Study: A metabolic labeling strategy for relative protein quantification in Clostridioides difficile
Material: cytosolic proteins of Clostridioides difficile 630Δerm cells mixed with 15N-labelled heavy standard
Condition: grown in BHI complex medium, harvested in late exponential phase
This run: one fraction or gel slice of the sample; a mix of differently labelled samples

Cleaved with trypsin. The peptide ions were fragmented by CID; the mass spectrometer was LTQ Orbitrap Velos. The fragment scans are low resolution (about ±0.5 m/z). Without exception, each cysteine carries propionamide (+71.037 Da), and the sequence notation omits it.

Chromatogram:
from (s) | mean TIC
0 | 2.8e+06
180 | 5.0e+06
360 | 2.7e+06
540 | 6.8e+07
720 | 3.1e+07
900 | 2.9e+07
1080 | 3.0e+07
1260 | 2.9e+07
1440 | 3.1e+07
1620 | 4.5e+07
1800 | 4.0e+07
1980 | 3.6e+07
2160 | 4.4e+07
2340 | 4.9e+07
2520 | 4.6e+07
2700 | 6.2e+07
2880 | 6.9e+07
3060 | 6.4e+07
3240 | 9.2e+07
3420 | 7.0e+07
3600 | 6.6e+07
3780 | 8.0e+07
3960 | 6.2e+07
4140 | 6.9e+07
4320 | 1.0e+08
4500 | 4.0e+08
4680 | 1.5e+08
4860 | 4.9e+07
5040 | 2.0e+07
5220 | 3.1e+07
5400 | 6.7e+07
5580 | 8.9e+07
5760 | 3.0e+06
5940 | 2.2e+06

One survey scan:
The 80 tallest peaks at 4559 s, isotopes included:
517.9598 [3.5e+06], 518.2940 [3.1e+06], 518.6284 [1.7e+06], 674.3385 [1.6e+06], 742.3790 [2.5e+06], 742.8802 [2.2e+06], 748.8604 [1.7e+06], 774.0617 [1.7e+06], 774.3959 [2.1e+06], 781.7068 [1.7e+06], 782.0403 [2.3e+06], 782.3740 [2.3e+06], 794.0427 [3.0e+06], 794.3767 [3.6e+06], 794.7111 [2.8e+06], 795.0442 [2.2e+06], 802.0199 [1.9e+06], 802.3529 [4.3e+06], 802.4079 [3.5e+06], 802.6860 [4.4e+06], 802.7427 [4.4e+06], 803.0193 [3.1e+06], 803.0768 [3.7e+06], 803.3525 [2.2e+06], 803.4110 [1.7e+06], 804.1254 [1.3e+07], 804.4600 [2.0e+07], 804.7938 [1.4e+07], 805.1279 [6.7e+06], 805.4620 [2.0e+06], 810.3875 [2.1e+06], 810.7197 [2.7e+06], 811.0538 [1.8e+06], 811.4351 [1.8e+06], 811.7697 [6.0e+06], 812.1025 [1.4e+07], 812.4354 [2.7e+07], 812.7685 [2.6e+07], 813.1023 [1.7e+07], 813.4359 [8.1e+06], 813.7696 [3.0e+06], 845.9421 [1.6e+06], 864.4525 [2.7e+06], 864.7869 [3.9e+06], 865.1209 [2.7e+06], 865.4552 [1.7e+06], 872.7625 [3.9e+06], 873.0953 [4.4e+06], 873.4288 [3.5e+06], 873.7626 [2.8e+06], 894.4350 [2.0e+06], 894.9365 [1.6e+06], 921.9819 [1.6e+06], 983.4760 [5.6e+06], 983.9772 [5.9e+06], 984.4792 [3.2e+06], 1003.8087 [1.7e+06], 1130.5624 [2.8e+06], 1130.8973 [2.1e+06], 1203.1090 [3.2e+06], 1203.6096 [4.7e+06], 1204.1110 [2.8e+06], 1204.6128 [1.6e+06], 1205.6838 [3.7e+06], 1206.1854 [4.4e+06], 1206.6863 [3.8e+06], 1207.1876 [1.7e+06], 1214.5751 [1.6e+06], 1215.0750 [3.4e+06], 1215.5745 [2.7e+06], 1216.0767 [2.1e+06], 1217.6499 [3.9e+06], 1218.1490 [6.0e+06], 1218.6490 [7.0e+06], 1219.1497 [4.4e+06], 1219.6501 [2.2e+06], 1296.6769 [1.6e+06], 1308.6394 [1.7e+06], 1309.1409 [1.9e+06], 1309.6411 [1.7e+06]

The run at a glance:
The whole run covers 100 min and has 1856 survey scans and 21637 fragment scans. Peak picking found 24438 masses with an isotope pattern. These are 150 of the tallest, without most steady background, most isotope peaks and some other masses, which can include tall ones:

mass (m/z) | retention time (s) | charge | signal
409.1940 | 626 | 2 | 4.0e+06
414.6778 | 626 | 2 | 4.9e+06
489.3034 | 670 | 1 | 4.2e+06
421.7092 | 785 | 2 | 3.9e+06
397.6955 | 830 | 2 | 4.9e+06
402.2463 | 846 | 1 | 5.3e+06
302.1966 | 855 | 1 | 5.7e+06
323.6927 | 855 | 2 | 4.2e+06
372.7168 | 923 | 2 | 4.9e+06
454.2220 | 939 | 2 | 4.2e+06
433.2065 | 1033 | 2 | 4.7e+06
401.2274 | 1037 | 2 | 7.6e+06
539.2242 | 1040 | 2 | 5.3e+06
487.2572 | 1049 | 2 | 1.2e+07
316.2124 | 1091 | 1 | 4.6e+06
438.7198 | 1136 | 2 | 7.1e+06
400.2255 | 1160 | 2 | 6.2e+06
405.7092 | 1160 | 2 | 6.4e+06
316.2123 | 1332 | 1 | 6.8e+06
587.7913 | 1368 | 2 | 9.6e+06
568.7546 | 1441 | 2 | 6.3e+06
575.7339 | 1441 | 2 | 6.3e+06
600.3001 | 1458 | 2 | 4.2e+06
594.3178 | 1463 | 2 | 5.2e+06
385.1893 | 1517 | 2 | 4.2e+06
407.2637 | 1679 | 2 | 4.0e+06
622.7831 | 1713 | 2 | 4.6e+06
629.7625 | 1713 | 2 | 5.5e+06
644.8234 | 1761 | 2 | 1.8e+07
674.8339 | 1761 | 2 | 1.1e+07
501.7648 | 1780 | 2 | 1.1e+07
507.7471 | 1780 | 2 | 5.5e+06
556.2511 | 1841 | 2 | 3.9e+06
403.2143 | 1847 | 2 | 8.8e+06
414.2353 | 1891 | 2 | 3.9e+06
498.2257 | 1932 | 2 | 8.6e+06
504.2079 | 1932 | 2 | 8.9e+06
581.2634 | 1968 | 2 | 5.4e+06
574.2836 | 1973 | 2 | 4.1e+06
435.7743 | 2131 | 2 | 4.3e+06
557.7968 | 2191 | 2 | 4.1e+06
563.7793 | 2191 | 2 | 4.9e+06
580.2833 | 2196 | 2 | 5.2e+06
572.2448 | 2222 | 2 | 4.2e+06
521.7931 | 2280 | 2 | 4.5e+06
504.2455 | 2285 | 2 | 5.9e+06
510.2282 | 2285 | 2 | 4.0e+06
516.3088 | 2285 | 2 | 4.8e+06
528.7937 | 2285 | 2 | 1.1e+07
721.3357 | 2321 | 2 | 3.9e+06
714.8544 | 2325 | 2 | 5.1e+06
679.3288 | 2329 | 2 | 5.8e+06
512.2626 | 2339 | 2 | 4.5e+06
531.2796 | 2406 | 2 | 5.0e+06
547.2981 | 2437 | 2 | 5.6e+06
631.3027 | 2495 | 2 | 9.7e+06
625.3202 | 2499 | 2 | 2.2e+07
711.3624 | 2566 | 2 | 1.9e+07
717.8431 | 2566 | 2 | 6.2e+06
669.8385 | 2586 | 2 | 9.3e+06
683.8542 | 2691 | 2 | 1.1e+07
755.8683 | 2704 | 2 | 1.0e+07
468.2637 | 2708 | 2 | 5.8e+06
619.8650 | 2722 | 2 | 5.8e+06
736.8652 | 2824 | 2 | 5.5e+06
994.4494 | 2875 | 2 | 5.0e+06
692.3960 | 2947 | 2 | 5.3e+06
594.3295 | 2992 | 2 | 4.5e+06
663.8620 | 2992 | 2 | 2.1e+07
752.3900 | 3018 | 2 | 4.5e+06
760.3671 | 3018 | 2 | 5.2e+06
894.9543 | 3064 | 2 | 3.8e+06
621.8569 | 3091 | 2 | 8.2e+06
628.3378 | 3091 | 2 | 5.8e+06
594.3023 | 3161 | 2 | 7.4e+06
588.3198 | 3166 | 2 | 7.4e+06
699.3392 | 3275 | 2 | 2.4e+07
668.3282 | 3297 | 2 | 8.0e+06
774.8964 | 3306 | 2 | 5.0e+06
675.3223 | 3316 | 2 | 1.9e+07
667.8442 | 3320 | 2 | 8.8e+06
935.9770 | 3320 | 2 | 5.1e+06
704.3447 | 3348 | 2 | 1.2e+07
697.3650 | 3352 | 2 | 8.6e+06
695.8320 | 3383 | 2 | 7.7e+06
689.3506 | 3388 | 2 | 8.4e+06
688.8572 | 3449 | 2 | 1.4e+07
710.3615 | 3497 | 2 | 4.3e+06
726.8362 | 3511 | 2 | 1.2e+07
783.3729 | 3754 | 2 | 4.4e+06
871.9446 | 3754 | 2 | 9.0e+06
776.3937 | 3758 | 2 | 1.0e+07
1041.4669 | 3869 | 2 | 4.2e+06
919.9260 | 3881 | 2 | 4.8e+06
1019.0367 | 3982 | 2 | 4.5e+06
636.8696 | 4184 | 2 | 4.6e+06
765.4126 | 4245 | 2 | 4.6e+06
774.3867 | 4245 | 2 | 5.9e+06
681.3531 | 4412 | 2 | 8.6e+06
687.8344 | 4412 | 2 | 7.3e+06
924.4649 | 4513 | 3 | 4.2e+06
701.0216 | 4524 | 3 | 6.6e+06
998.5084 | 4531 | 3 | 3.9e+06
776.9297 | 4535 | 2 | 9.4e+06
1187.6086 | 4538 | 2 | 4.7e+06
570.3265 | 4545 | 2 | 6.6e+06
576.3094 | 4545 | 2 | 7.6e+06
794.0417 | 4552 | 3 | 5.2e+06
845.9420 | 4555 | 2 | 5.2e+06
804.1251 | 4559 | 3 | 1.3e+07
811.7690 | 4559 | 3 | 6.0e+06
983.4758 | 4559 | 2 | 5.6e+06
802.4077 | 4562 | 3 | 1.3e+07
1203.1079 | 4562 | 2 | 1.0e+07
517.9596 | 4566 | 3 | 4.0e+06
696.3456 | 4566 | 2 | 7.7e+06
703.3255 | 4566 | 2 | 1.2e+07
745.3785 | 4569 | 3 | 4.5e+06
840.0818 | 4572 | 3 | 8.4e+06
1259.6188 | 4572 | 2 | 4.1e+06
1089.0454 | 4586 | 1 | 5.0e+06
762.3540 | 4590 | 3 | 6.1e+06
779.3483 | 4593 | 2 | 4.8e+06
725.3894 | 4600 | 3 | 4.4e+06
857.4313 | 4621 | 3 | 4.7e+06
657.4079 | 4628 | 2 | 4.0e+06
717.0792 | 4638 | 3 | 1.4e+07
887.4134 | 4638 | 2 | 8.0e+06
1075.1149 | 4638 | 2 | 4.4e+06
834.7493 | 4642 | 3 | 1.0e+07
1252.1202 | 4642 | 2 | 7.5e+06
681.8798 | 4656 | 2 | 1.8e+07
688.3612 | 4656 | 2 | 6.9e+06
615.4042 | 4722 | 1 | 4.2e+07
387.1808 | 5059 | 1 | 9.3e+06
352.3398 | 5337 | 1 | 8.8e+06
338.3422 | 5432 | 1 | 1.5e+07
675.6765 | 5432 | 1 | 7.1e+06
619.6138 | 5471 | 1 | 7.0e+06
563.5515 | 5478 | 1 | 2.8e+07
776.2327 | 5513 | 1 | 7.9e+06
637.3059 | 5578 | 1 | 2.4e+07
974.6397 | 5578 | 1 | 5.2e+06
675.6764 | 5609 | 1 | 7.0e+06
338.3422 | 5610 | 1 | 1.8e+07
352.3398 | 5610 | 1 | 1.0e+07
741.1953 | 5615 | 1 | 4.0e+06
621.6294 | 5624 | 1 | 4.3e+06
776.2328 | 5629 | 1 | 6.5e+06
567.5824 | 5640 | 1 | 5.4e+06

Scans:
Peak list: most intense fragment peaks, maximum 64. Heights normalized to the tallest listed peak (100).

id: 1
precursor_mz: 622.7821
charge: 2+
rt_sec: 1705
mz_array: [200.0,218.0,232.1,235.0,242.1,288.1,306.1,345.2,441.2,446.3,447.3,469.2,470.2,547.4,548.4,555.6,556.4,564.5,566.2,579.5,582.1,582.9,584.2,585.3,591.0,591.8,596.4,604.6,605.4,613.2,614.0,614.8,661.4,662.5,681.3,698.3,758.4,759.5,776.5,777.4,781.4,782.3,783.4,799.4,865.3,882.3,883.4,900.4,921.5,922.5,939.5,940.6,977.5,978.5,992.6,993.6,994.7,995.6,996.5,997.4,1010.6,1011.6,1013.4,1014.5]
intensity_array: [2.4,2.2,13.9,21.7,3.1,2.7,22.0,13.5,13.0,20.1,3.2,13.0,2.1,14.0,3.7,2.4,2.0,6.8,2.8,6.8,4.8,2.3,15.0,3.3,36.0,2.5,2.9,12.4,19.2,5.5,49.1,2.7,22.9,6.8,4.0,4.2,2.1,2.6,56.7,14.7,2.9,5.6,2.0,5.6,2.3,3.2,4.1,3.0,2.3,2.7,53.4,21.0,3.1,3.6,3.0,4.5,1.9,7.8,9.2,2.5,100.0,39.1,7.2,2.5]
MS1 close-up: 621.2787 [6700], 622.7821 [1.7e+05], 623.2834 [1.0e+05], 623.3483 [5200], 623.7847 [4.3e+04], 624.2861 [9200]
Top hit: SM[+15.9949]AYDNTTLGR [confident, 99%]
From: Chaperone protein DnaK (dnaK, Q182E8)
Ion assignments:
232.1,y2 +GR
345.2,y3 +L
446.3,y4 +T
547.4,y5 +T
661.4,y6 +N
776.5,y7 +D
939.5,y8 +Y
1010.6,y9 +A
235.0,b2 +SM[+15.9949]
306.1,b3 +A
469.2,b4 +Y
584.2,b5 +D
698.3,b6 +N
799.4,b7 +T
900.4,b8 +T
1013.4,b9 +L
758.4,y7-H2O
759.5,y7-NH3
921.5,y8-H2O
922.5,y8-NH3
992.6,y9-H2O
993.6,y9-NH3
288.1,b3-H2O
566.2,b5-H2O
681.3,b6-NH3
781.4,b7-H2O
782.3,b7-NH3
882.3,b8-H2O
883.4,b8-NH3
996.5,b9-NH3
441.2,a4
614.0,precursor-H2O^2
447.3,y4 M+1
548.4,y5 M+1
585.3,b5 M+1
662.5,y6 M+1
777.4,y7 M+1
783.4,b7-NH3 M+1
940.6,y8 M+1
994.7,y9-NH3 M+1
997.4,b9-NH3 M+1
1011.6,y9 M+1
1014.5,b9 M+1

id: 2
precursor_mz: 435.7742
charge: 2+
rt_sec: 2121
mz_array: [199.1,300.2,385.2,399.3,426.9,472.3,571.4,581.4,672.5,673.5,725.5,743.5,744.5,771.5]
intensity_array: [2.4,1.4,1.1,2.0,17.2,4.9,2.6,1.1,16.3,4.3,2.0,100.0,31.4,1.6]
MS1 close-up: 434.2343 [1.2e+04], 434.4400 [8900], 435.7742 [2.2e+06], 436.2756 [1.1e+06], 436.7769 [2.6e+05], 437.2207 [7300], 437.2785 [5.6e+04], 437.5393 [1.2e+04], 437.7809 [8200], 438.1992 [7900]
Top hit: LVSVSLPR [probable, 90%]
From: Large ribosomal subunit protein uL5 (rplE, Q18CH2)
Ion assignments:
385.2,y3 +LPR
472.3,y4 +S
300.2,b3 +LVS
399.3,b4 +V
581.4,b6-H2O
426.9,precursor-H2O^2

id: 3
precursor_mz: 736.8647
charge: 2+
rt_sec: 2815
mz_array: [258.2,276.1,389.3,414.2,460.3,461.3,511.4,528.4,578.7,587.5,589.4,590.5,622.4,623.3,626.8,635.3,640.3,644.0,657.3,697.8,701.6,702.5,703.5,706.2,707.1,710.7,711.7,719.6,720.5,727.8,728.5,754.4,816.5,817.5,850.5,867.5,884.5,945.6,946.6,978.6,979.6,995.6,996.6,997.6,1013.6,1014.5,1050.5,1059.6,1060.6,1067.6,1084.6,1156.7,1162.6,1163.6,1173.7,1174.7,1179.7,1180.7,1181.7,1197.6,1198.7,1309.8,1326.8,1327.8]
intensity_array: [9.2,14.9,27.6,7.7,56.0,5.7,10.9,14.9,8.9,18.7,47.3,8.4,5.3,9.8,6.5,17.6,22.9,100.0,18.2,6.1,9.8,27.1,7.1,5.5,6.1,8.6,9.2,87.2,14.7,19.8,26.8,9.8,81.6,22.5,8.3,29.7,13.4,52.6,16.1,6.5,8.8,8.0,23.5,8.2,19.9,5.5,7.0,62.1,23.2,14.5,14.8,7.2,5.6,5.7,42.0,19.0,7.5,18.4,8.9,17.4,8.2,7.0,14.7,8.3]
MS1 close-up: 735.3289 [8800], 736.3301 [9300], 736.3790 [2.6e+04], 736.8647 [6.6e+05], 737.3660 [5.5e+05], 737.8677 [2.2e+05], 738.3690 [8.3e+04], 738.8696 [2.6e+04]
Top hit: ADLNNENLEALEK [confident, 99%]
From: Formate--tetrahydrofolate ligase (fhs, Q189R2)
Ion assignments:
276.1,y2 +EK
389.3,y3 +L
460.3,y4 +A
589.4,y5 +E
702.5,y6 +L
816.5,y7 +N
945.6,y8 +E
1059.6,y9 +N
1173.7,y10 +N
587.5,y10^2
644.0,y11^2 +L
701.6,y12^2 +D
414.2,b4
528.4,b5 +N
657.3,b6 +E
884.5,b8 +NL
1013.6,b9 +E
1084.6,b10 +A
1197.6,b11 +L
1326.8,b12 +E
258.2,y2-H2O
1156.7,y10-NH3
511.4,b5-NH3
640.3,b6-NH3
754.4,b7-NH3
867.5,b8-NH3
995.6,b9-H2O
1067.6,b10-NH3
1179.7,b11-H2O
1180.7,b11-NH3
1309.8,b12-NH3
727.8,precursor-H2O^2
461.3,y4 M+1
590.5,y5 M+1
703.5,y6 M+1
817.5,y7 M+1
946.6,y8 M+1
1014.5,b9 M+1
1060.6,y9 M+1
1174.7,y10 M+1
1181.7,b11-NH3 M+1
1198.7,b11 M+1
1327.8,b12 M+1

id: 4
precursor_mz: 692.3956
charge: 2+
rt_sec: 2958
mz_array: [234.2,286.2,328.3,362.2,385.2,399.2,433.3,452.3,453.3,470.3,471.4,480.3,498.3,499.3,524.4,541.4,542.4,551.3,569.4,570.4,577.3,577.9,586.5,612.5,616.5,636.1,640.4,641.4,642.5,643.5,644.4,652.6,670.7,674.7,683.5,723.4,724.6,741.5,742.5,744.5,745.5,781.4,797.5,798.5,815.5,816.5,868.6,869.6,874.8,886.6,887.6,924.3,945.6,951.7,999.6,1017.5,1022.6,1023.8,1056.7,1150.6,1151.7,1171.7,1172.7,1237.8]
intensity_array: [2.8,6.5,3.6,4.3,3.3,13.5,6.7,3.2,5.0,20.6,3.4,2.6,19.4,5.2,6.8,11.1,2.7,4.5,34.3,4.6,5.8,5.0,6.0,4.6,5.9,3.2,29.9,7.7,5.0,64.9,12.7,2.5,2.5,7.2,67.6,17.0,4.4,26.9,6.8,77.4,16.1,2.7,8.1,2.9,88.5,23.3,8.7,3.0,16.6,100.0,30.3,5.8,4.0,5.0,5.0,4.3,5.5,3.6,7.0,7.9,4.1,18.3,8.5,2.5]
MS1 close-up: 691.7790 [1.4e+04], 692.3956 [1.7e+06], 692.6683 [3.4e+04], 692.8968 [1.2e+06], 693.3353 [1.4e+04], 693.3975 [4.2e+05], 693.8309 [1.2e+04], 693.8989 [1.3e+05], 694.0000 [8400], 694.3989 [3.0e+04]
Top hit: LVDGLAATPLAQSK [confident, 99%]
From: Cell wall binding protein cwp2 (cwp2, Q183M5)
Ion assignments:
234.2,y2 +SK
362.2,y3 +Q
433.3,y4 +A
643.5,y6 +PL
744.5,y7 +T
815.5,y8 +A
886.6,y9 +A
999.6,y10 +L
1056.7,y11 +G
1171.7,y12 +D
586.5,y12^2
636.1,y13^2 +V
328.3,b3 +LVD
385.2,b4 +G
498.3,b5 +L
569.4,b6 +A
640.4,b7 +A
741.5,b8 +T
951.7,b10 +PL
1022.6,b11 +A
1150.6,b12 +Q
1237.8,b13 +S
797.5,y8-H2O
399.2,y8-H2O^2
868.6,y9-H2O
480.3,b5-H2O
551.3,b6-H2O
723.4,b8-H2O
470.3,a5
541.4,a6
683.5,precursor-H2O^2
499.3,b5 M+1
570.4,b6 M+1
641.4,b7 M+1
644.4,y6 M+1
724.6,b8-H2O M+1
742.5,b8 M+1
745.5,y7 M+1
816.5,y8 M+1
869.6,y9-H2O M+1
887.6,y9 M+1
1023.8,b11 M+1
1151.7,b12 M+1
1172.7,y12 M+1

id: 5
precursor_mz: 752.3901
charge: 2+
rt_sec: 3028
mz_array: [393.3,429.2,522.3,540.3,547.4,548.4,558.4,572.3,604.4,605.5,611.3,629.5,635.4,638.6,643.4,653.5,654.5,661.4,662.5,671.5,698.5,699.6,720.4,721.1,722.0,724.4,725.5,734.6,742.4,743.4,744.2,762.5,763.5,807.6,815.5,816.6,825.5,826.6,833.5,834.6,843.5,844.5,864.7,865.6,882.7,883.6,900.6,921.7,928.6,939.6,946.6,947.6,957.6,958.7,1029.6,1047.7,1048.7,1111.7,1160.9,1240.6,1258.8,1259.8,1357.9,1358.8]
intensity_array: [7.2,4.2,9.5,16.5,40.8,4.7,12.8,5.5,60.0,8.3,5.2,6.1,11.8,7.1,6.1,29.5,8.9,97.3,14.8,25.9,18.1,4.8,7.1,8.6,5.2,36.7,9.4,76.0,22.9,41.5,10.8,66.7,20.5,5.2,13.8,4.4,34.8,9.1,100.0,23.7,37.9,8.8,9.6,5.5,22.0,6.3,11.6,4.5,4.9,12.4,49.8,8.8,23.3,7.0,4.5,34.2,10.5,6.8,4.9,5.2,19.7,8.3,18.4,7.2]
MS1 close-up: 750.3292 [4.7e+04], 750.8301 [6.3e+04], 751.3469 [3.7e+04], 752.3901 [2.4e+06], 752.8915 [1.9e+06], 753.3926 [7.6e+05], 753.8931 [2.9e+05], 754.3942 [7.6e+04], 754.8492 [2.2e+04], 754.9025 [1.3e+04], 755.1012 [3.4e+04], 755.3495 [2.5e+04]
Top hit: EVDLTLATGGPGM[+15.9949]VK [confident, 98%]
From: Aldehyde-alcohol dehydrogenase (adhE_1, A0AB74Q8D4)
Ion assignments:
393.3,y3 +M[+15.9949]VK
547.4,y5 +PG
604.4,y6 +G
661.4,y7 +G
762.5,y8 +T
833.5,y9 +A
946.6,y10 +L
1047.7,y11 +T
1160.9,y12 +L
638.6,y13^2 +D
558.4,b5
671.5,b6 +L
742.4,b7 +A
843.5,b8 +T
900.6,b9 +G
957.6,b10 +G
1111.7,b12 +PG
928.6,y10-H2O
1029.6,y11-H2O
629.5,y13-H2O^2
540.3,b5-H2O
653.5,b6-H2O
724.4,b7-H2O
825.5,b8-H2O
939.6,b10-H2O
1240.6,b13-H2O
429.2,a4
815.5,y9-H2O or a8
1258.8,b13 or y13-NH3
743.4,precursor-H2O^2
548.4,y5 M+1
605.5,y6 M+1
654.5,b6-H2O M+1
662.5,y7 M+1
725.5,b7-H2O M+1
763.5,y8 M+1
826.6,b8-H2O M+1
834.6,y9 M+1
844.5,b8 M+1
947.6,y10 M+1
958.7,b10 M+1
1048.7,y11 M+1

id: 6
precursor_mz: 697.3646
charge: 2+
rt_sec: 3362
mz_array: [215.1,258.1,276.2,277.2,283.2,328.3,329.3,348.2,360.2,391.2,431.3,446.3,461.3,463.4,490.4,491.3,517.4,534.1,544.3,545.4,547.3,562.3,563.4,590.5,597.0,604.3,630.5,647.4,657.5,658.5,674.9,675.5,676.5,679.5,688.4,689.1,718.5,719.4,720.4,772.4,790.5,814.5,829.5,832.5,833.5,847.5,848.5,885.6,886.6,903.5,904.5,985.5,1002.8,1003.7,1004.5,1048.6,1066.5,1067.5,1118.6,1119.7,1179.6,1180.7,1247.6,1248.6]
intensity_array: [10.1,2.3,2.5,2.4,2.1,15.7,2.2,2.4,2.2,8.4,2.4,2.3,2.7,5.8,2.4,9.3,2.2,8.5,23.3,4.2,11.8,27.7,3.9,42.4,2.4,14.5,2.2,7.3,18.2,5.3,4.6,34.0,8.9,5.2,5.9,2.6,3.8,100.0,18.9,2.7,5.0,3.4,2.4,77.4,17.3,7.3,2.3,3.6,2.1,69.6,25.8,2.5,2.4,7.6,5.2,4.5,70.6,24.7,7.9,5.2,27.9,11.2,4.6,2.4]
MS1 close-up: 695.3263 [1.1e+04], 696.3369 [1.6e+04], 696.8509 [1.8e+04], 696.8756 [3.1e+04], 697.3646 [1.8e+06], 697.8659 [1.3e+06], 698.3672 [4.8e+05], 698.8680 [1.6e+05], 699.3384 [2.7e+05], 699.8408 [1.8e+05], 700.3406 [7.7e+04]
Top hit: TLLYAIN[+0.9840]GGVDEK [confident, 99%]
From: Formate acetyltransferase (plfB, Q189V5)
Ion assignments:
276.2,y2 +EK
391.2,y3 +D
490.4,y4 +V
547.3,y5 +G
604.3,y6 +G
719.4,y7 +N[+0.9840]
360.2,y7^2
832.5,y8 +I
903.5,y9 +A
1066.5,y10 +Y
534.1,y10^2
1179.6,y11 +L
590.5,y11^2
215.1,b2 +TL
328.3,b3 +L
491.3,b4 +Y
562.3,b5 +A
675.5,b6 +I
790.5,b7 +N[+0.9840]
847.5,b8 +G
1003.7,b10 +GV
1118.6,b11 +D
1247.6,b12 +E
258.1,y2-H2O
814.5,y8-H2O
885.6,y9-H2O
1048.6,y10-H2O
544.3,b5-H2O
657.5,b6-H2O
772.4,b7-H2O
829.5,b8-H2O
985.5,b10-H2O
463.4,a4
688.4,precursor-H2O^2
545.4,b5-H2O M+1
563.4,b5 M+1
658.5,b6-H2O M+1
676.5,b6 M+1
720.4,y7 M+1
833.5,y8 M+1
848.5,b8 M+1
1004.5,b10 M+1
1067.5,y10 M+1
1119.7,b11 M+1
1180.7,y11 M+1
1248.6,b12 M+1

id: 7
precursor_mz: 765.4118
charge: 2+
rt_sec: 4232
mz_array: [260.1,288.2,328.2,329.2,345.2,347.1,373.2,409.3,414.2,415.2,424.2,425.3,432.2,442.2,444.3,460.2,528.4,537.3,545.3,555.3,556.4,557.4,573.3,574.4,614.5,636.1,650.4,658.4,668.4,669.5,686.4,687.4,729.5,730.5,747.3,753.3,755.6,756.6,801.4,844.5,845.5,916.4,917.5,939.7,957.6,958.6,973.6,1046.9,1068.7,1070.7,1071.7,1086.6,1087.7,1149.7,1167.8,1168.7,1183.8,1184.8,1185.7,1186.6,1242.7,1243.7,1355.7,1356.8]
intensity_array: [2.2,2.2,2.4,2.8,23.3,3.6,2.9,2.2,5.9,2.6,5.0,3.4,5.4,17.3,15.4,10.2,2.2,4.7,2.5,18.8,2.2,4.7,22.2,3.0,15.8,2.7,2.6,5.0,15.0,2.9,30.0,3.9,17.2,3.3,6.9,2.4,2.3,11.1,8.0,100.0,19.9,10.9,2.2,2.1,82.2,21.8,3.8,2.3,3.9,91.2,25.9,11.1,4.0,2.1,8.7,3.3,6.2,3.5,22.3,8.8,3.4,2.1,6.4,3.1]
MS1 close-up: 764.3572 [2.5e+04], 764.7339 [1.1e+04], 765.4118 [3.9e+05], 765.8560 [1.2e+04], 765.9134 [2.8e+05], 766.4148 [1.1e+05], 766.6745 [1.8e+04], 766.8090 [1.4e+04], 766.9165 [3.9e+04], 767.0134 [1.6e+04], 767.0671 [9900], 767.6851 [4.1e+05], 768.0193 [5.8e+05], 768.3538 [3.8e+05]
Top hit: SGDSILIDDGLVGLR [confident, 99%]
From: Pyruvate kinase (pyk, Q180P2)
Ion assignments:
288.2,y2 +LR
345.2,y3 +G
444.3,y4 +V
557.4,y5 +L
614.5,y6 +G
729.5,y7 +D
844.5,y8 +D
957.6,y9 +I
1070.7,y10 +L
1183.8,y11 +I
260.1,b3 +SGD
347.1,b4 +S
460.2,b5 +I
573.3,b6 +L
686.4,b7 +I
801.4,b8 +D
916.4,b9 +D
973.6,b10 +G
1086.6,b11 +L
1185.7,b12 +V
1242.7,b13 +G
1355.7,b14 +L
328.2,y3-NH3
329.2,b4-H2O
442.2,b5-H2O
555.3,b6-H2O
668.4,b7-H2O
1068.7,b11-H2O
432.2,a5
545.3,a6
658.4,a7
756.6,precursor-H2O^2
556.4,b6-H2O M+1
574.4,b6 M+1
669.5,b7-H2O M+1
687.4,b7 M+1
730.5,y7 M+1
845.5,y8 M+1
917.5,b9 M+1
958.6,y9 M+1
1071.7,y10 M+1
1087.7,b11 M+1
1184.8,y11 M+1
1186.6,b12 M+1
1243.7,b13 M+1
1356.8,b14 M+1

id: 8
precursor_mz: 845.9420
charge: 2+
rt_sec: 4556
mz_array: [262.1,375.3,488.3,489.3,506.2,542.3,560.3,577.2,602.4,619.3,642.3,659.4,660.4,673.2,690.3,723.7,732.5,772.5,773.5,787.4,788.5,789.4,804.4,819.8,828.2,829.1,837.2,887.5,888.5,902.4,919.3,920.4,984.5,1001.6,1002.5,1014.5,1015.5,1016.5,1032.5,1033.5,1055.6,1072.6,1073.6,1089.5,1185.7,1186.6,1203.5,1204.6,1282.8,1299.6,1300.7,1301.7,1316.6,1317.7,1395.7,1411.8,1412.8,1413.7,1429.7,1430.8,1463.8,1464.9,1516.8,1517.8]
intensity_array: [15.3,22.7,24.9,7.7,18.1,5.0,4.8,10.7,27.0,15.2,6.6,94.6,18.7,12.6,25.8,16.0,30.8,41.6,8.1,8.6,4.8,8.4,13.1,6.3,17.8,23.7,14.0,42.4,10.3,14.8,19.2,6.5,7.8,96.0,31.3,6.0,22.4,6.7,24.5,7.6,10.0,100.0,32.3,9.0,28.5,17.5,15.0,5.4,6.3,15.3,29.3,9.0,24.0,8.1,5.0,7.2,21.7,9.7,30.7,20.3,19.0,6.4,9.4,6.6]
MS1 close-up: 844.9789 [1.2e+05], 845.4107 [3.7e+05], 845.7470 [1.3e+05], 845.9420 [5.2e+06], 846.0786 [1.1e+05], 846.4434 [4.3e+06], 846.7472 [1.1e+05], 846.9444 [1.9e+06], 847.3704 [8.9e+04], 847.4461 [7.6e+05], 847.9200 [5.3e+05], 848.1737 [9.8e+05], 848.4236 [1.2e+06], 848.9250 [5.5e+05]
Top hit: INYDLANDLGNLISR [confident, 99%]
From: Methionine--tRNA ligase (metG, Q181D9)
Ion assignments:
262.1,y2 +SR
375.3,y3 +I
488.3,y4 +L
602.4,y5 +N
659.4,y6 +G
772.5,y7 +L
887.5,y8 +D
1001.6,y9 +N
1072.6,y10 +A
1185.7,y11 +L
1300.7,y12 +D
1463.8,y13 +Y
732.5,y13^2
789.4,y14^2 +N
506.2,b4
619.3,b5 +L
690.3,b6 +A
804.4,b7 +N
919.3,b8 +D
1032.5,b9 +L
1089.5,b10 +G
1203.5,b11 +N
1316.6,b12 +L
1429.7,b13 +I
1516.8,b14 +S
984.5,y9-NH3
1055.6,y10-NH3
1282.8,y12-H2O
673.2,b6-NH3
787.4,b7-NH3
902.4,b8-NH3
1014.5,b9-H2O
1015.5,b9-NH3
1299.6,b12-NH3
1411.8,b13-H2O
1412.8,b13-NH3
837.2,precursor-H2O^2
660.4,y6 M+1
773.5,y7 M+1
788.5,b7-NH3 M+1
888.5,y8 M+1
920.4,b8 M+1
1002.5,y9 M+1
1016.5,b9-NH3 M+1
1033.5,b9 M+1
1073.6,y10 M+1
1186.6,y11 M+1
1204.6,b11 M+1
1301.7,y12 M+1
1317.7,b12 M+1
1413.7,b13-NH3 M+1
1430.8,b13 M+1
1464.9,y13 M+1
1517.8,b14 M+1

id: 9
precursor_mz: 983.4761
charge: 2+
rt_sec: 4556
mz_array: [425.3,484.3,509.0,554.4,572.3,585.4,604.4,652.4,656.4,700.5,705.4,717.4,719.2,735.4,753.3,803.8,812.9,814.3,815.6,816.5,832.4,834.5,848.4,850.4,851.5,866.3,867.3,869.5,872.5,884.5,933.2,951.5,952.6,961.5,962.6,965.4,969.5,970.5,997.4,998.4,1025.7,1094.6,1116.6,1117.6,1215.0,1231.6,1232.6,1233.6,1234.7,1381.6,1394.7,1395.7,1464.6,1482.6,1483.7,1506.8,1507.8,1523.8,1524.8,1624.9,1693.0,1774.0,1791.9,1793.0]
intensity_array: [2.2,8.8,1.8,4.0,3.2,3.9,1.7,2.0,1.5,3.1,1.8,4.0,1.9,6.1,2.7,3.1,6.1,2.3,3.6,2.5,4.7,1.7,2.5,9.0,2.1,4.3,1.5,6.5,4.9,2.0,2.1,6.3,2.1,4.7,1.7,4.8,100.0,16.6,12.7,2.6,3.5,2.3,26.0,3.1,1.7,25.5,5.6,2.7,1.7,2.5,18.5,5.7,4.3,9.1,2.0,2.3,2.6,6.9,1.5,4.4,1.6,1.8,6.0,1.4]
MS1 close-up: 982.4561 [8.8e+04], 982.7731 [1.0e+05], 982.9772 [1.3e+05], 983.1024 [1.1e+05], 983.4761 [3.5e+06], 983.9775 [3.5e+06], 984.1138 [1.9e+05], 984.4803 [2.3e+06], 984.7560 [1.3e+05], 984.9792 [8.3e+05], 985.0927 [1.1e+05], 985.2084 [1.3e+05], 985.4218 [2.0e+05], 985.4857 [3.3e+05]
Top hit: DLLTEYDFPGDDTPIVR [confident, 99%]
From: Elongation factor Tu (tuf1, Q18CE4)
Ion assignments:
484.3,y4
585.4,y5 +T
700.5,y6 +D
815.6,y7 +D
872.5,y8 +G
969.5,y9 +P
1116.6,y10 +F
1231.6,y11 +D
1394.7,y12 +Y
1523.8,y13 +E
1624.9,y14 +T
812.9,y14^2
869.5,y15^2 +L
572.3,b5
735.4,b6 +Y
850.4,b7 +D
997.4,b8 +F
1094.6,b9 +P
1381.6,b12 +GDD
1482.6,b13 +T
1791.9,b16 +PIV
951.5,y9-H2O
1506.8,y13-NH3
425.3,b4-H2O
554.4,b5-H2O
717.4,b6-H2O
832.4,b7-H2O
1464.6,b13-H2O
851.5,b7 M+1
970.5,y9 M+1
998.4,b8 M+1
1117.6,y10 M+1
1232.6,y11 M+1
1395.7,y12 M+1
1483.7,b13 M+1
1507.8,y13-NH3 M+1
1524.8,y13 M+1
1793.0,b16 M+1

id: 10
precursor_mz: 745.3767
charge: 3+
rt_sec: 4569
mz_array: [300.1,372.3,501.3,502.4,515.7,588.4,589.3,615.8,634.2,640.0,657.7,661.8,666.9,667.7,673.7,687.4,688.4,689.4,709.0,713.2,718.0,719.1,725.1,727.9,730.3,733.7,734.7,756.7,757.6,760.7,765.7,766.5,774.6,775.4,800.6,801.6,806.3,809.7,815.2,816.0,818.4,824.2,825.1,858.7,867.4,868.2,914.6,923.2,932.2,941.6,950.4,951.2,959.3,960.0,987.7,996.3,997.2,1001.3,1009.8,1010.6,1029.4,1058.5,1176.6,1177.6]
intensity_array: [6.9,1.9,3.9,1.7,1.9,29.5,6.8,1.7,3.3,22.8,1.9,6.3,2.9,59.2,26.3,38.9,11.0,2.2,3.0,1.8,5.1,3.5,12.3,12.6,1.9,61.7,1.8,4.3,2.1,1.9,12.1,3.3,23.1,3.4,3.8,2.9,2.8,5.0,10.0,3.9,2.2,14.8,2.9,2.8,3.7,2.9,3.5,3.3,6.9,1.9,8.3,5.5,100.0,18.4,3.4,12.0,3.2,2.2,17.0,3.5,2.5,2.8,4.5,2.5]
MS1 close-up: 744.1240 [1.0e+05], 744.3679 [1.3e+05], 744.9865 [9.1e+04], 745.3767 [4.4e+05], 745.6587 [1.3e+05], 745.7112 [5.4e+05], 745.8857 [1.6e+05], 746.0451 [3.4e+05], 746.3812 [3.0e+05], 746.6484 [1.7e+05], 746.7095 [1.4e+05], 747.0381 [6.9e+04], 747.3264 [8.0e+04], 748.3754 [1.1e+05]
Top hit: DTTPSDIKTVFDNLVSEQPK [confident, 99%]
From: Pyruvate:ferredoxin oxidoreductase (pfo, Q183B6)
Ion assignments:
372.3,y3 +QPK
501.3,y4 +E
588.4,y5 +S
687.4,y6 +V
914.6,y8 +NL
1029.4,y9 +D
1176.6,y10 +F
809.7,y14^2
959.3,y17^2 +PSD
640.0,y17^3
1009.8,y18^2 +T
673.7,y18^3
730.3,b7
1058.5,b10 +KTV
718.0,b13^2 +FDN
774.6,b14^2 +L
824.2,b15^2 +V
932.2,b17^2 +SE
996.3,b18^2 +Q
300.1,b3-H2O
765.7,b14-H2O^2
815.2,b15-H2O^2
950.4,y17-H2O^2 or y17-NH3^2
589.3,y5 M+1
688.4,y6 M+1
1177.6,y10 M+1

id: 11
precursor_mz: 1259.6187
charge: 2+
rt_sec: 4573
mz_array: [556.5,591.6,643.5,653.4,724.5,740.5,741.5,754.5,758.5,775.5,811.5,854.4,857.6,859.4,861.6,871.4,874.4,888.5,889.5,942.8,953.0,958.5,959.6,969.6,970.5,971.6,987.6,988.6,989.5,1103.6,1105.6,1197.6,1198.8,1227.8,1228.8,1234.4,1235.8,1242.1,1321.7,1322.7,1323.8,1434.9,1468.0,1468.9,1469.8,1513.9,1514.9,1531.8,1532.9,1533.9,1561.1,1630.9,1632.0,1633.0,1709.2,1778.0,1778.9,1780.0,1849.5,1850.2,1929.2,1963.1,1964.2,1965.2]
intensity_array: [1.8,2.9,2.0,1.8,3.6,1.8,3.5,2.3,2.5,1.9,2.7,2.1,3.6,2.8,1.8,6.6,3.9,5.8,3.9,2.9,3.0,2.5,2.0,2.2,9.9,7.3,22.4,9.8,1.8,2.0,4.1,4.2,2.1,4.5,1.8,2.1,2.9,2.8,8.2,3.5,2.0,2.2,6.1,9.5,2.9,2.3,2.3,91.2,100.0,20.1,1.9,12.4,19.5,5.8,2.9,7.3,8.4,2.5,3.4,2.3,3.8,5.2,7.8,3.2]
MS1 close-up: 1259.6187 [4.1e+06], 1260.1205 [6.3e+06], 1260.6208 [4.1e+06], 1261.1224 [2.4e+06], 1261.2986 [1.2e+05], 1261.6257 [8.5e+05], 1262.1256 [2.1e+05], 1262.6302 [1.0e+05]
Top hit: SGAQVINAFVPLSEM[+15.9949]FGYSTDLR [confident, 99%]
From: Elongation factor G (fusA, Q18CF4)
Ion assignments:
591.6,y5
754.5,y6 +Y
811.5,y7 +G
958.5,y8 +F
1105.6,y9 +M[+15.9949]
1321.7,y11 +SE
1434.9,y12 +L
1531.8,y13 +P
1630.9,y14 +V
1778.0,y15 +F
1963.1,y17 +NA
741.5,b8
888.5,b9 +F
987.6,b10 +V
1197.6,b12 +PL
1513.9,y13-H2O
653.4,b7-NH3
724.5,b8-NH3
871.4,b9-NH3
969.6,b10-H2O
970.5,b10-NH3
1532.9,a15
971.6,b10-NH3 M+1
988.6,b10 M+1
1322.7,y11 M+1
1778.9,y15 M+1
1964.2,y17 M+1

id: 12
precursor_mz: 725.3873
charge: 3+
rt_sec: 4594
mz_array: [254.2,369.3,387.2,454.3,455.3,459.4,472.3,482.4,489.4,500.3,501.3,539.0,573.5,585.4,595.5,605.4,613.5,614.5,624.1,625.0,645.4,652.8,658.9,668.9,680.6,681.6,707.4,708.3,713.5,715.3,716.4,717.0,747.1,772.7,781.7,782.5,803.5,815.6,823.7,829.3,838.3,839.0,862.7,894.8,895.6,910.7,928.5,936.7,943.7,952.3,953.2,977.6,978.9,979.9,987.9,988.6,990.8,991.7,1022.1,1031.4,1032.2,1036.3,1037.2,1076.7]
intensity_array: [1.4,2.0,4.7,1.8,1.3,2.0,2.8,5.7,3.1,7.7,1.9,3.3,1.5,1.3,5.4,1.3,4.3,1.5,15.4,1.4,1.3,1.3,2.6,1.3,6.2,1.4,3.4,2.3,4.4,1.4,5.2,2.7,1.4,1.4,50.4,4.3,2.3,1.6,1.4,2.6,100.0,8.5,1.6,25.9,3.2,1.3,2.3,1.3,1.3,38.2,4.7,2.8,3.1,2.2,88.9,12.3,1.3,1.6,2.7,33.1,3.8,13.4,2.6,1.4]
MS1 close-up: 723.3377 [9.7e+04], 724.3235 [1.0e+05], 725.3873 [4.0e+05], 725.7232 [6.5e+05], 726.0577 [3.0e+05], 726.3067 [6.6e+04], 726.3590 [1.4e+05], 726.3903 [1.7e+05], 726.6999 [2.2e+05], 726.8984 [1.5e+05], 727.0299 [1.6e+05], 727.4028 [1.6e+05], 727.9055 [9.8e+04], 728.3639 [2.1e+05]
Top hit: LSADILDSLGLVDEKTDTIR [confident, 99%]
From: Glycine--tRNA ligase beta subunit (glyS, Q182B8)
Ion assignments:
977.6,y8
489.4,y8^2
539.0,y9^2 +V
624.1,y11^2 +GL
680.6,y12^2 +L
781.7,y14^2 +DS
838.3,y15^2 +L
894.8,y16^2 +I
952.3,y17^2 +D
987.9,y18^2 +A
1031.4,y19^2 +S
387.2,b4
500.3,b5 +I
613.5,b6 +L
928.5,b9 +DSL
716.4,y6-NH3
482.4,b5-H2O
472.3,a5
501.3,b5 M+1
614.5,b6 M+1

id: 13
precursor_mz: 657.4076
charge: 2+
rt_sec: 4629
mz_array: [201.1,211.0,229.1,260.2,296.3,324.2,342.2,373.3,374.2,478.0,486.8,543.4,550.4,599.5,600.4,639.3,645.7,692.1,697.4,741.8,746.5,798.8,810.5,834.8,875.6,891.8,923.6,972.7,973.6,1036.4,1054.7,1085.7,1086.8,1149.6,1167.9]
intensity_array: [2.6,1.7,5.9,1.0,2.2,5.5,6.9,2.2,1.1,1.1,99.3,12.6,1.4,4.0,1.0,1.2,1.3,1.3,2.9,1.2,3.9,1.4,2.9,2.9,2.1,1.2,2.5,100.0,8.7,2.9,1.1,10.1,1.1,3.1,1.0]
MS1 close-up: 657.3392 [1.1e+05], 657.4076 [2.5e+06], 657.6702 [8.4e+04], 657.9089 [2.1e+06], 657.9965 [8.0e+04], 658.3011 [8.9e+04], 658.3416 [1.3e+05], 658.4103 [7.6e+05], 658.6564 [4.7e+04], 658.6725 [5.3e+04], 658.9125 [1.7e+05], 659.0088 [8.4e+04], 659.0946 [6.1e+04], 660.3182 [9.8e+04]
Top hit: EVIPEFLLLLK [confident, 99%]
From: Heat shock protein 90 (Heat shock protein HtpG)(High temperature protein G) (htpG, Q18D10)
Ion assignments:
260.2,y2 +LK
373.3,y3 +L
599.5,y5 +LL
746.5,y6 +F
875.6,y7 +E
972.7,y8 +P
486.8,y8^2
1085.7,y9 +I
543.4,y9^2
229.1,b2 +EV
342.2,b3 +I
1054.7,b9
324.2,b3-H2O
697.4,b6-H2O
810.5,b7-H2O
923.6,b8-H2O
1149.6,b10-H2O
201.1,a2
600.4,y5 M+1
973.6,y8 M+1
1086.8,y9 M+1

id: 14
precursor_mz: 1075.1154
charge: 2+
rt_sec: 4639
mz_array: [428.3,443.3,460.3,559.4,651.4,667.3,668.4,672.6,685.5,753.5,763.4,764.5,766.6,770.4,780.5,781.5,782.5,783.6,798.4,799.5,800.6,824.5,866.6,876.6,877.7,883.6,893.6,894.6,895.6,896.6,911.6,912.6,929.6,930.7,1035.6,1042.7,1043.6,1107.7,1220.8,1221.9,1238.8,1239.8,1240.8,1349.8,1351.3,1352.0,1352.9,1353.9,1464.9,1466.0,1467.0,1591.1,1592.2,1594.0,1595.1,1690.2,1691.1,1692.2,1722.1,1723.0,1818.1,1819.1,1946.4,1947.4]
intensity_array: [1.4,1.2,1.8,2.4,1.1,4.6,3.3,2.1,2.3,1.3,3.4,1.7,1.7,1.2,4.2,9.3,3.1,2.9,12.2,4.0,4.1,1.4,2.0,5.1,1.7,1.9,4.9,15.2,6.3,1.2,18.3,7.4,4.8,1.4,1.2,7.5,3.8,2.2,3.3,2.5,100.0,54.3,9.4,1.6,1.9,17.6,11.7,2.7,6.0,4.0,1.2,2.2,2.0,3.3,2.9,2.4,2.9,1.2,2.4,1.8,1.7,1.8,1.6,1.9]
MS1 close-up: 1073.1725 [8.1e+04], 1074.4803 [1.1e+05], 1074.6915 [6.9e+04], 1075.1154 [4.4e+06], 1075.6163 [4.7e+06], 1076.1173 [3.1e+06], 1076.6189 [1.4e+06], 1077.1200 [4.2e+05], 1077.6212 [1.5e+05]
Top hit: ISNIQELLPVLEQIVQQGK [confident, 99%]
From: Chaperonin GroEL (groEL, Q18CT5)
Ion assignments:
559.4,y5
672.6,y6 +I
800.6,y7 +Q
929.6,y8 +E
1042.7,y9 +L
1238.8,y11 +PV
1352.0,y12 +L
1464.9,y13 +L
1594.0,y14 +E
1722.1,y15 +Q
428.3,b4
685.5,b6 +QE
798.4,b7 +L
911.6,b8 +L
1107.7,b10 +PV
1349.8,b12 +LE
1591.1,b14 +QI
1690.2,b15 +V
780.5,b7-H2O
781.5,b7-NH3
893.6,b8-H2O
894.6,b8-NH3
799.5,b7 M+1
895.6,b8-NH3 M+1
930.7,y8 M+1
1043.6,y9 M+1
1239.8,y11 M+1
1352.9,y12 M+1
1466.0,y13 M+1
1592.2,b14 M+1
1595.1,y14 M+1
1691.1,b15 M+1
1723.0,y15 M+1

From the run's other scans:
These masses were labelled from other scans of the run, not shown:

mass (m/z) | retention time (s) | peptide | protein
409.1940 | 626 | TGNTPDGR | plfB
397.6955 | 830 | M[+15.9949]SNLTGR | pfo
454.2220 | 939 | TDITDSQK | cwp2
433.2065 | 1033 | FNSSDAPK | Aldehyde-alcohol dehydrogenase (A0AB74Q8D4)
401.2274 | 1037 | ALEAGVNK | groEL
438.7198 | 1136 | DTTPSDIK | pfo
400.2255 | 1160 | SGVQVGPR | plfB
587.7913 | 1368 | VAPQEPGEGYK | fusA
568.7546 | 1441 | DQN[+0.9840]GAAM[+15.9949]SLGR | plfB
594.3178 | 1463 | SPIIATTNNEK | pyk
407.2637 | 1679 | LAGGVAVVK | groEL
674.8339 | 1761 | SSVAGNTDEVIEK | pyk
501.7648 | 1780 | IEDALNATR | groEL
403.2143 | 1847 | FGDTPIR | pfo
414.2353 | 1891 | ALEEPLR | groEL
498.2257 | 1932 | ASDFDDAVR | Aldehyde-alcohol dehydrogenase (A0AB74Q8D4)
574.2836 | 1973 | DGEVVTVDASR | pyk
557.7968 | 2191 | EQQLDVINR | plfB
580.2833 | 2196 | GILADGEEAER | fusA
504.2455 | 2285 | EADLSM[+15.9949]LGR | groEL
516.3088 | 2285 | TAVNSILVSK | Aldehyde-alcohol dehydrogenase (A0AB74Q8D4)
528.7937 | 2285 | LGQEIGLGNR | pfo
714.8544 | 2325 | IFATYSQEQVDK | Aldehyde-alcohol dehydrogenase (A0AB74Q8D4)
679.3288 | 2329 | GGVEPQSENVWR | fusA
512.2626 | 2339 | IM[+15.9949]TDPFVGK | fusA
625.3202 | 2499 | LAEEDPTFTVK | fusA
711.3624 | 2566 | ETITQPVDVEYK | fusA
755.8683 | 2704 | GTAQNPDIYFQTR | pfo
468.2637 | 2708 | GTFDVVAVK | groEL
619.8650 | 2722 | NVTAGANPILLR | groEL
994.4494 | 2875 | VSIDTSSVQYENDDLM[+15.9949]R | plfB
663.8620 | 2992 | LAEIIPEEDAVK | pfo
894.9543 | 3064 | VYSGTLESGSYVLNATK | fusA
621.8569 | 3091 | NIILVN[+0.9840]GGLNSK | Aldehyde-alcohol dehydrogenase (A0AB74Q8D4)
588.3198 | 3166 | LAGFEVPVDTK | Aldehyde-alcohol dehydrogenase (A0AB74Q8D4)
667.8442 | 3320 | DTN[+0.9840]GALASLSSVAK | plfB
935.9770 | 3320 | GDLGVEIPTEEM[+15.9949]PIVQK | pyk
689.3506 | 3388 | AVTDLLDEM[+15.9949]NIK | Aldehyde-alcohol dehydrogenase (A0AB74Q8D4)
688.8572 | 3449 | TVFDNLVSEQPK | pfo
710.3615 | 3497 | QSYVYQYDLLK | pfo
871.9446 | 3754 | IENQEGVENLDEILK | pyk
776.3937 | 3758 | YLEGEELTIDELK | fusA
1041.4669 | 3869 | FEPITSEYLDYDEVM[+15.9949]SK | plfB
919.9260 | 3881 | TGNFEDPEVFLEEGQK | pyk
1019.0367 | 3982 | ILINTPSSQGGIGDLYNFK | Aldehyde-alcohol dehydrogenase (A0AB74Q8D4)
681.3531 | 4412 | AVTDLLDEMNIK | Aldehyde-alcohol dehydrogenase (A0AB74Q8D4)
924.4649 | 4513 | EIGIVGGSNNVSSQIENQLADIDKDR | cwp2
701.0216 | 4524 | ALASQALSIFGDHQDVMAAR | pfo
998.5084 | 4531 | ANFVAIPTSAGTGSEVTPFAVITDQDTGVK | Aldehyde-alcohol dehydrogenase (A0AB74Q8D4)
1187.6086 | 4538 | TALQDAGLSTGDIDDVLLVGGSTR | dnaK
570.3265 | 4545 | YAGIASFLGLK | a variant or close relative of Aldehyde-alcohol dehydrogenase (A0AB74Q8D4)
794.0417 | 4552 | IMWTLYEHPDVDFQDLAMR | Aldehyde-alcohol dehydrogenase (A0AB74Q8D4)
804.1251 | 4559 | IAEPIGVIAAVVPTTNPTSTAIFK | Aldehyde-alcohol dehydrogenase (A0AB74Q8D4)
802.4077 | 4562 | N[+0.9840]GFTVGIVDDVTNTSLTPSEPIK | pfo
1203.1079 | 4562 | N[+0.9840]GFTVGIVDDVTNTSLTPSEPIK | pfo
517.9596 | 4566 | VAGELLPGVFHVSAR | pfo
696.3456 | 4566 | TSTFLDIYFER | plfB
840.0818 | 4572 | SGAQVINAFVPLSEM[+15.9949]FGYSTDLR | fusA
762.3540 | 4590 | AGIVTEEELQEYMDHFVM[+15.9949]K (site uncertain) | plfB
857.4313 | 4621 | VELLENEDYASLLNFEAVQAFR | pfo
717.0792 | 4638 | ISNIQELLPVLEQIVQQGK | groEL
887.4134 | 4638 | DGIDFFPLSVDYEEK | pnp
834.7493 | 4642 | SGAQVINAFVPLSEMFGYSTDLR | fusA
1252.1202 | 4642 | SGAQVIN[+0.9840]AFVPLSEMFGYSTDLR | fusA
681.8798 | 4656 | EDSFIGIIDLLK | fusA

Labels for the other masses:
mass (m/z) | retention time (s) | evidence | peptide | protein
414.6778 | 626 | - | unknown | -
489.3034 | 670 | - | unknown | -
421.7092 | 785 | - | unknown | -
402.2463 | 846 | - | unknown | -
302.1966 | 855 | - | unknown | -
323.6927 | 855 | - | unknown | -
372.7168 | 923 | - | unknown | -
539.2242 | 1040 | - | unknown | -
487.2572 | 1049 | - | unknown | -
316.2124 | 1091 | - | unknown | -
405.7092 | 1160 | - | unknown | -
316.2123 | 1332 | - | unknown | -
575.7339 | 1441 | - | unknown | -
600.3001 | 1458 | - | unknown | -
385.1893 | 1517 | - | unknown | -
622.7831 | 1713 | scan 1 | SM[+15.9949]AYDNTTLGR | dnaK
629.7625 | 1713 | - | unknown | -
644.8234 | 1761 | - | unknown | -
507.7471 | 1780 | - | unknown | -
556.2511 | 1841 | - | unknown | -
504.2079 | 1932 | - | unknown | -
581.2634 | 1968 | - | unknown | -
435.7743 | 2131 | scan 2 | LVSVSLPR | rplE
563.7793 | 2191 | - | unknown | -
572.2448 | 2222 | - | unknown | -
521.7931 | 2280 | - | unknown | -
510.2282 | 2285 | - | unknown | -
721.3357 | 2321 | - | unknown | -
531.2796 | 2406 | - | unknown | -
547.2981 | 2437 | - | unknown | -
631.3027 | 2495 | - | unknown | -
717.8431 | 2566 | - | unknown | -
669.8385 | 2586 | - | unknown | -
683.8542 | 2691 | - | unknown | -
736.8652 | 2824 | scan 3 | ADLNNENLEALEK | fhs
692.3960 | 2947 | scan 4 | LVDGLAATPLAQSK | cwp2
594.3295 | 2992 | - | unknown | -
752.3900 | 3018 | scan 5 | EVDLTLATGGPGM[+15.9949]VK | Aldehyde-alcohol dehydrogenase (A0AB74Q8D4)
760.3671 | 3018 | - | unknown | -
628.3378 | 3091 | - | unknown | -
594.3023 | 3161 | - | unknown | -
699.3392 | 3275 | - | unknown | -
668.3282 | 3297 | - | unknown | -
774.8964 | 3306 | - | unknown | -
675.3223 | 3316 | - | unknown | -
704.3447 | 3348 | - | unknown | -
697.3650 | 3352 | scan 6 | TLLYAIN[+0.9840]GGVDEK | plfB
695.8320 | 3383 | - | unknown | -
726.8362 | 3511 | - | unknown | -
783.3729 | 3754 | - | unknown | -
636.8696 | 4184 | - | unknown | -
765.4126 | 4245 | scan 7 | SGDSILIDDGLVGLR | pyk
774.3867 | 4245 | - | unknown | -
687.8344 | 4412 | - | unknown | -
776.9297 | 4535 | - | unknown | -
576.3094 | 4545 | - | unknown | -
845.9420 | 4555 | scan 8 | INYDLANDLGNLISR | metG
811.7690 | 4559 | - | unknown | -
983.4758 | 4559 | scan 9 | DLLTEYDFPGDDTPIVR | tuf1
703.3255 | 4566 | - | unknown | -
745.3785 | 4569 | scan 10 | DTTPSDIKTVFDNLVSEQPK | pfo
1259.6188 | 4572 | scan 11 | SGAQVINAFVPLSEM[+15.9949]FGYSTDLR | fusA
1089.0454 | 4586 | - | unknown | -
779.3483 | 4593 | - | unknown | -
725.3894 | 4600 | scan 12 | LSADILDSLGLVDEKTDTIR | glyS
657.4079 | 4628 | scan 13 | EVIPEFLLLLK | htpG
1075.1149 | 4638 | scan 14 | ISNIQELLPVLEQIVQQGK | groEL
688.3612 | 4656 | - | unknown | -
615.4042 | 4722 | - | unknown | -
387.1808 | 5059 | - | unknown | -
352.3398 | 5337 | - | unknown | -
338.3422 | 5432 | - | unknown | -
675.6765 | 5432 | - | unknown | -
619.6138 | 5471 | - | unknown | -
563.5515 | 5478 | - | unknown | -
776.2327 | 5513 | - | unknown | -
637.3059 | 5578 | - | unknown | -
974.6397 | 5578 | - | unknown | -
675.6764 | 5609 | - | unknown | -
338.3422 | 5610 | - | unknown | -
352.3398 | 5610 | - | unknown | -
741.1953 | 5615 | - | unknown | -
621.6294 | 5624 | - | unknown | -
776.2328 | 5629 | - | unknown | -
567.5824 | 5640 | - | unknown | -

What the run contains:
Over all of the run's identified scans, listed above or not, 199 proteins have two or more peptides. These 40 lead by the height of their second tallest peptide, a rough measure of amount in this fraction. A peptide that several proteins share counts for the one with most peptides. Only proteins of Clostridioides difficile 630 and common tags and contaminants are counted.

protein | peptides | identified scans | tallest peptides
Elongation factor G (fusA, Q18CF4) | 41 | 275 | 2.2e+07 1.9e+07 1.8e+07
Pyruvate:ferredoxin oxidoreductase (pfo, Q183B6) | 71 | 714 | 2.1e+07 1.4e+07 1.3e+07
Chaperonin GroEL (groEL, Q18CT5) | 44 | 256 | 1.4e+07 1.1e+07 8.7e+06
Pyruvate kinase (pyk, Q180P2) | 27 | 116 | 1.1e+07 9.0e+06 5.2e+06
Aldehyde-alcohol dehydrogenase (adhE_1, A0AB74Q8D4) | 66 | 670 | 1.3e+07 8.8e+06 8.6e+06
Formate acetyltransferase (plfB, Q189V5) | 48 | 249 | 8.8e+06 8.6e+06 7.7e+06
Chaperone protein DnaK (dnaK, Q182E8) | 52 | 205 | 4.7e+06 4.6e+06 2.9e+06
Cell wall binding protein cwp2 (cwp2, Q183M5) | 47 | 138 | 5.3e+06 4.2e+06 4.2e+06
Glycine--tRNA ligase beta subunit (glyS, Q182B8) | 34 | 74 | 4.4e+06 4.2e+06 2.8e+06
Formate--tetrahydrofolate ligase (fhs, Q189R2) | 20 | 53 | 5.5e+06 3.7e+06 2.4e+06
Polyribonucleotide nucleotidyltransferase (pnp, Q18BI4) | 26 | 82 | 8.0e+06 3.6e+06 1.3e+06
Aspartate--tRNA ligase (aspS, Q183H4) | 22 | 56 | 3.7e+06 3.4e+06 1.8e+06
Heat shock protein 90 (Heat shock protein HtpG)(High temperature protein G) (htpG, Q18D10) | 36 | 108 | 4.0e+06 3.3e+06 1.5e+06
Leucine--tRNA ligase (leuS, Q182K8) | 34 | 85 | 2.5e+06 2.4e+06 2.3e+06
Glutamine--fructose-6-phosphate aminotransferase [isomerizing] (glmS, Q18CK9) | 20 | 42 | 2.3e+06 2.3e+06 8.5e+05
Threonine--tRNA ligase (thrS, Q189B8) | 27 | 56 | 2.2e+06 2.0e+06 1.8e+06
Tetracycline resistance protein Tn5397 (tetM, Q188V1) | 22 | 43 | 2.4e+06 2.0e+06 1.9e+06
Glutamine--tRNA ligase (glnS, Q188C8) | 22 | 41 | 2.3e+06 2.0e+06 1.4e+06
Translation initiation factor IF-2 (infB, Q18BH4) | 17 | 28 | 3.1e+06 1.8e+06 1.2e+06
Proline--tRNA ligase 1 (proS1, Q18CD2) | 16 | 39 | 1.8e+06 1.7e+06 7.9e+05
Oxidative stress glutamate synthase (CD630_08280, Q18A21) | 15 | 26 | 3.1e+06 1.7e+06 1.7e+06
Cell surface protein cwp84 (cwp84, Q183M1) | 27 | 79 | 3.3e+06 1.6e+06 1.5e+06
Keratin, type II cytoskeletal 1 (KRT1, P04264, Homo sapiens), a common contaminant | 23 | 46 | 2.8e+06 1.6e+06 1.4e+06
Methionine--tRNA ligase (metG, Q181D9) | 27 | 63 | 5.2e+06 1.5e+06 1.5e+06
Cell surface protein cwp19 (cwp19, Q183K2) | 30 | 57 | 1.8e+06 1.5e+06 1.2e+06
Glycosyltransferase (CD630_02400, Q18CX6) | 23 | 48 | 1.6e+06 1.5e+06 1.4e+06
DNA-directed RNA polymerase subunit beta' (rpoC, Q18CF3) | 22 | 41 | 2.0e+06 1.4e+06 1.3e+06
Trypsin (P00761, Sus scrofa), a common contaminant | 4 | 41 | 7.4e+06 1.3e+06 9.6e+05
Radical SAM-superfamily protein (CD630_11580, Q18B18) | 17 | 33 | 1.4e+06 1.3e+06 6.9e+05
Phosphoenolpyruvate-protein phosphotransferase (ptsI, Q183J1) | 27 | 79 | 3.1e+06 1.1e+06 1.0e+06
inorganic diphosphatase (ppaC, Q18D73) | 22 | 52 | 2.1e+06 1.1e+06 1.0e+06
Acyl-CoA dehydrogenase, short-chain specific (acdB, Q188I5) | 14 | 34 | 1.2e+06 1.1e+06 8.6e+05
Elongation factor Tu (tuf1, Q18CE4) | 13 | 30 | 5.6e+06 1.1e+06 7.1e+05
Glycoside hydrolase 123 catalytic domain-containing protein (CD630_25470, Q182N4) | 14 | 23 | 1.6e+06 1.1e+06 7.6e+05
Phosphatase (CD630_25610, Q182P9) | 23 | 40 | 1.4e+06 1.0e+06 8.0e+05
Uncharacterized protein (CD630_27160, Q183F1) | 29 | 39 | 1.1e+06 1.0e+06 8.6e+05
Protein translocase subunit SecA 2 (secA2, Q183M9) | 28 | 35 | 1.3e+06 1.0e+06 9.7e+05
Enolase (eno, Q181T5) | 6 | 12 | 2.1e+06 1.0e+06 4.8e+05
DNA gyrase subunit A (gyrA, Q18C90) | 28 | 50 | 1.2e+06 9.5e+05 6.7e+05
Phenylalanine--tRNA ligase beta subunit (pheT, Q189P6) | 23 | 39 | 1.4e+06 9.5e+05 9.3e+05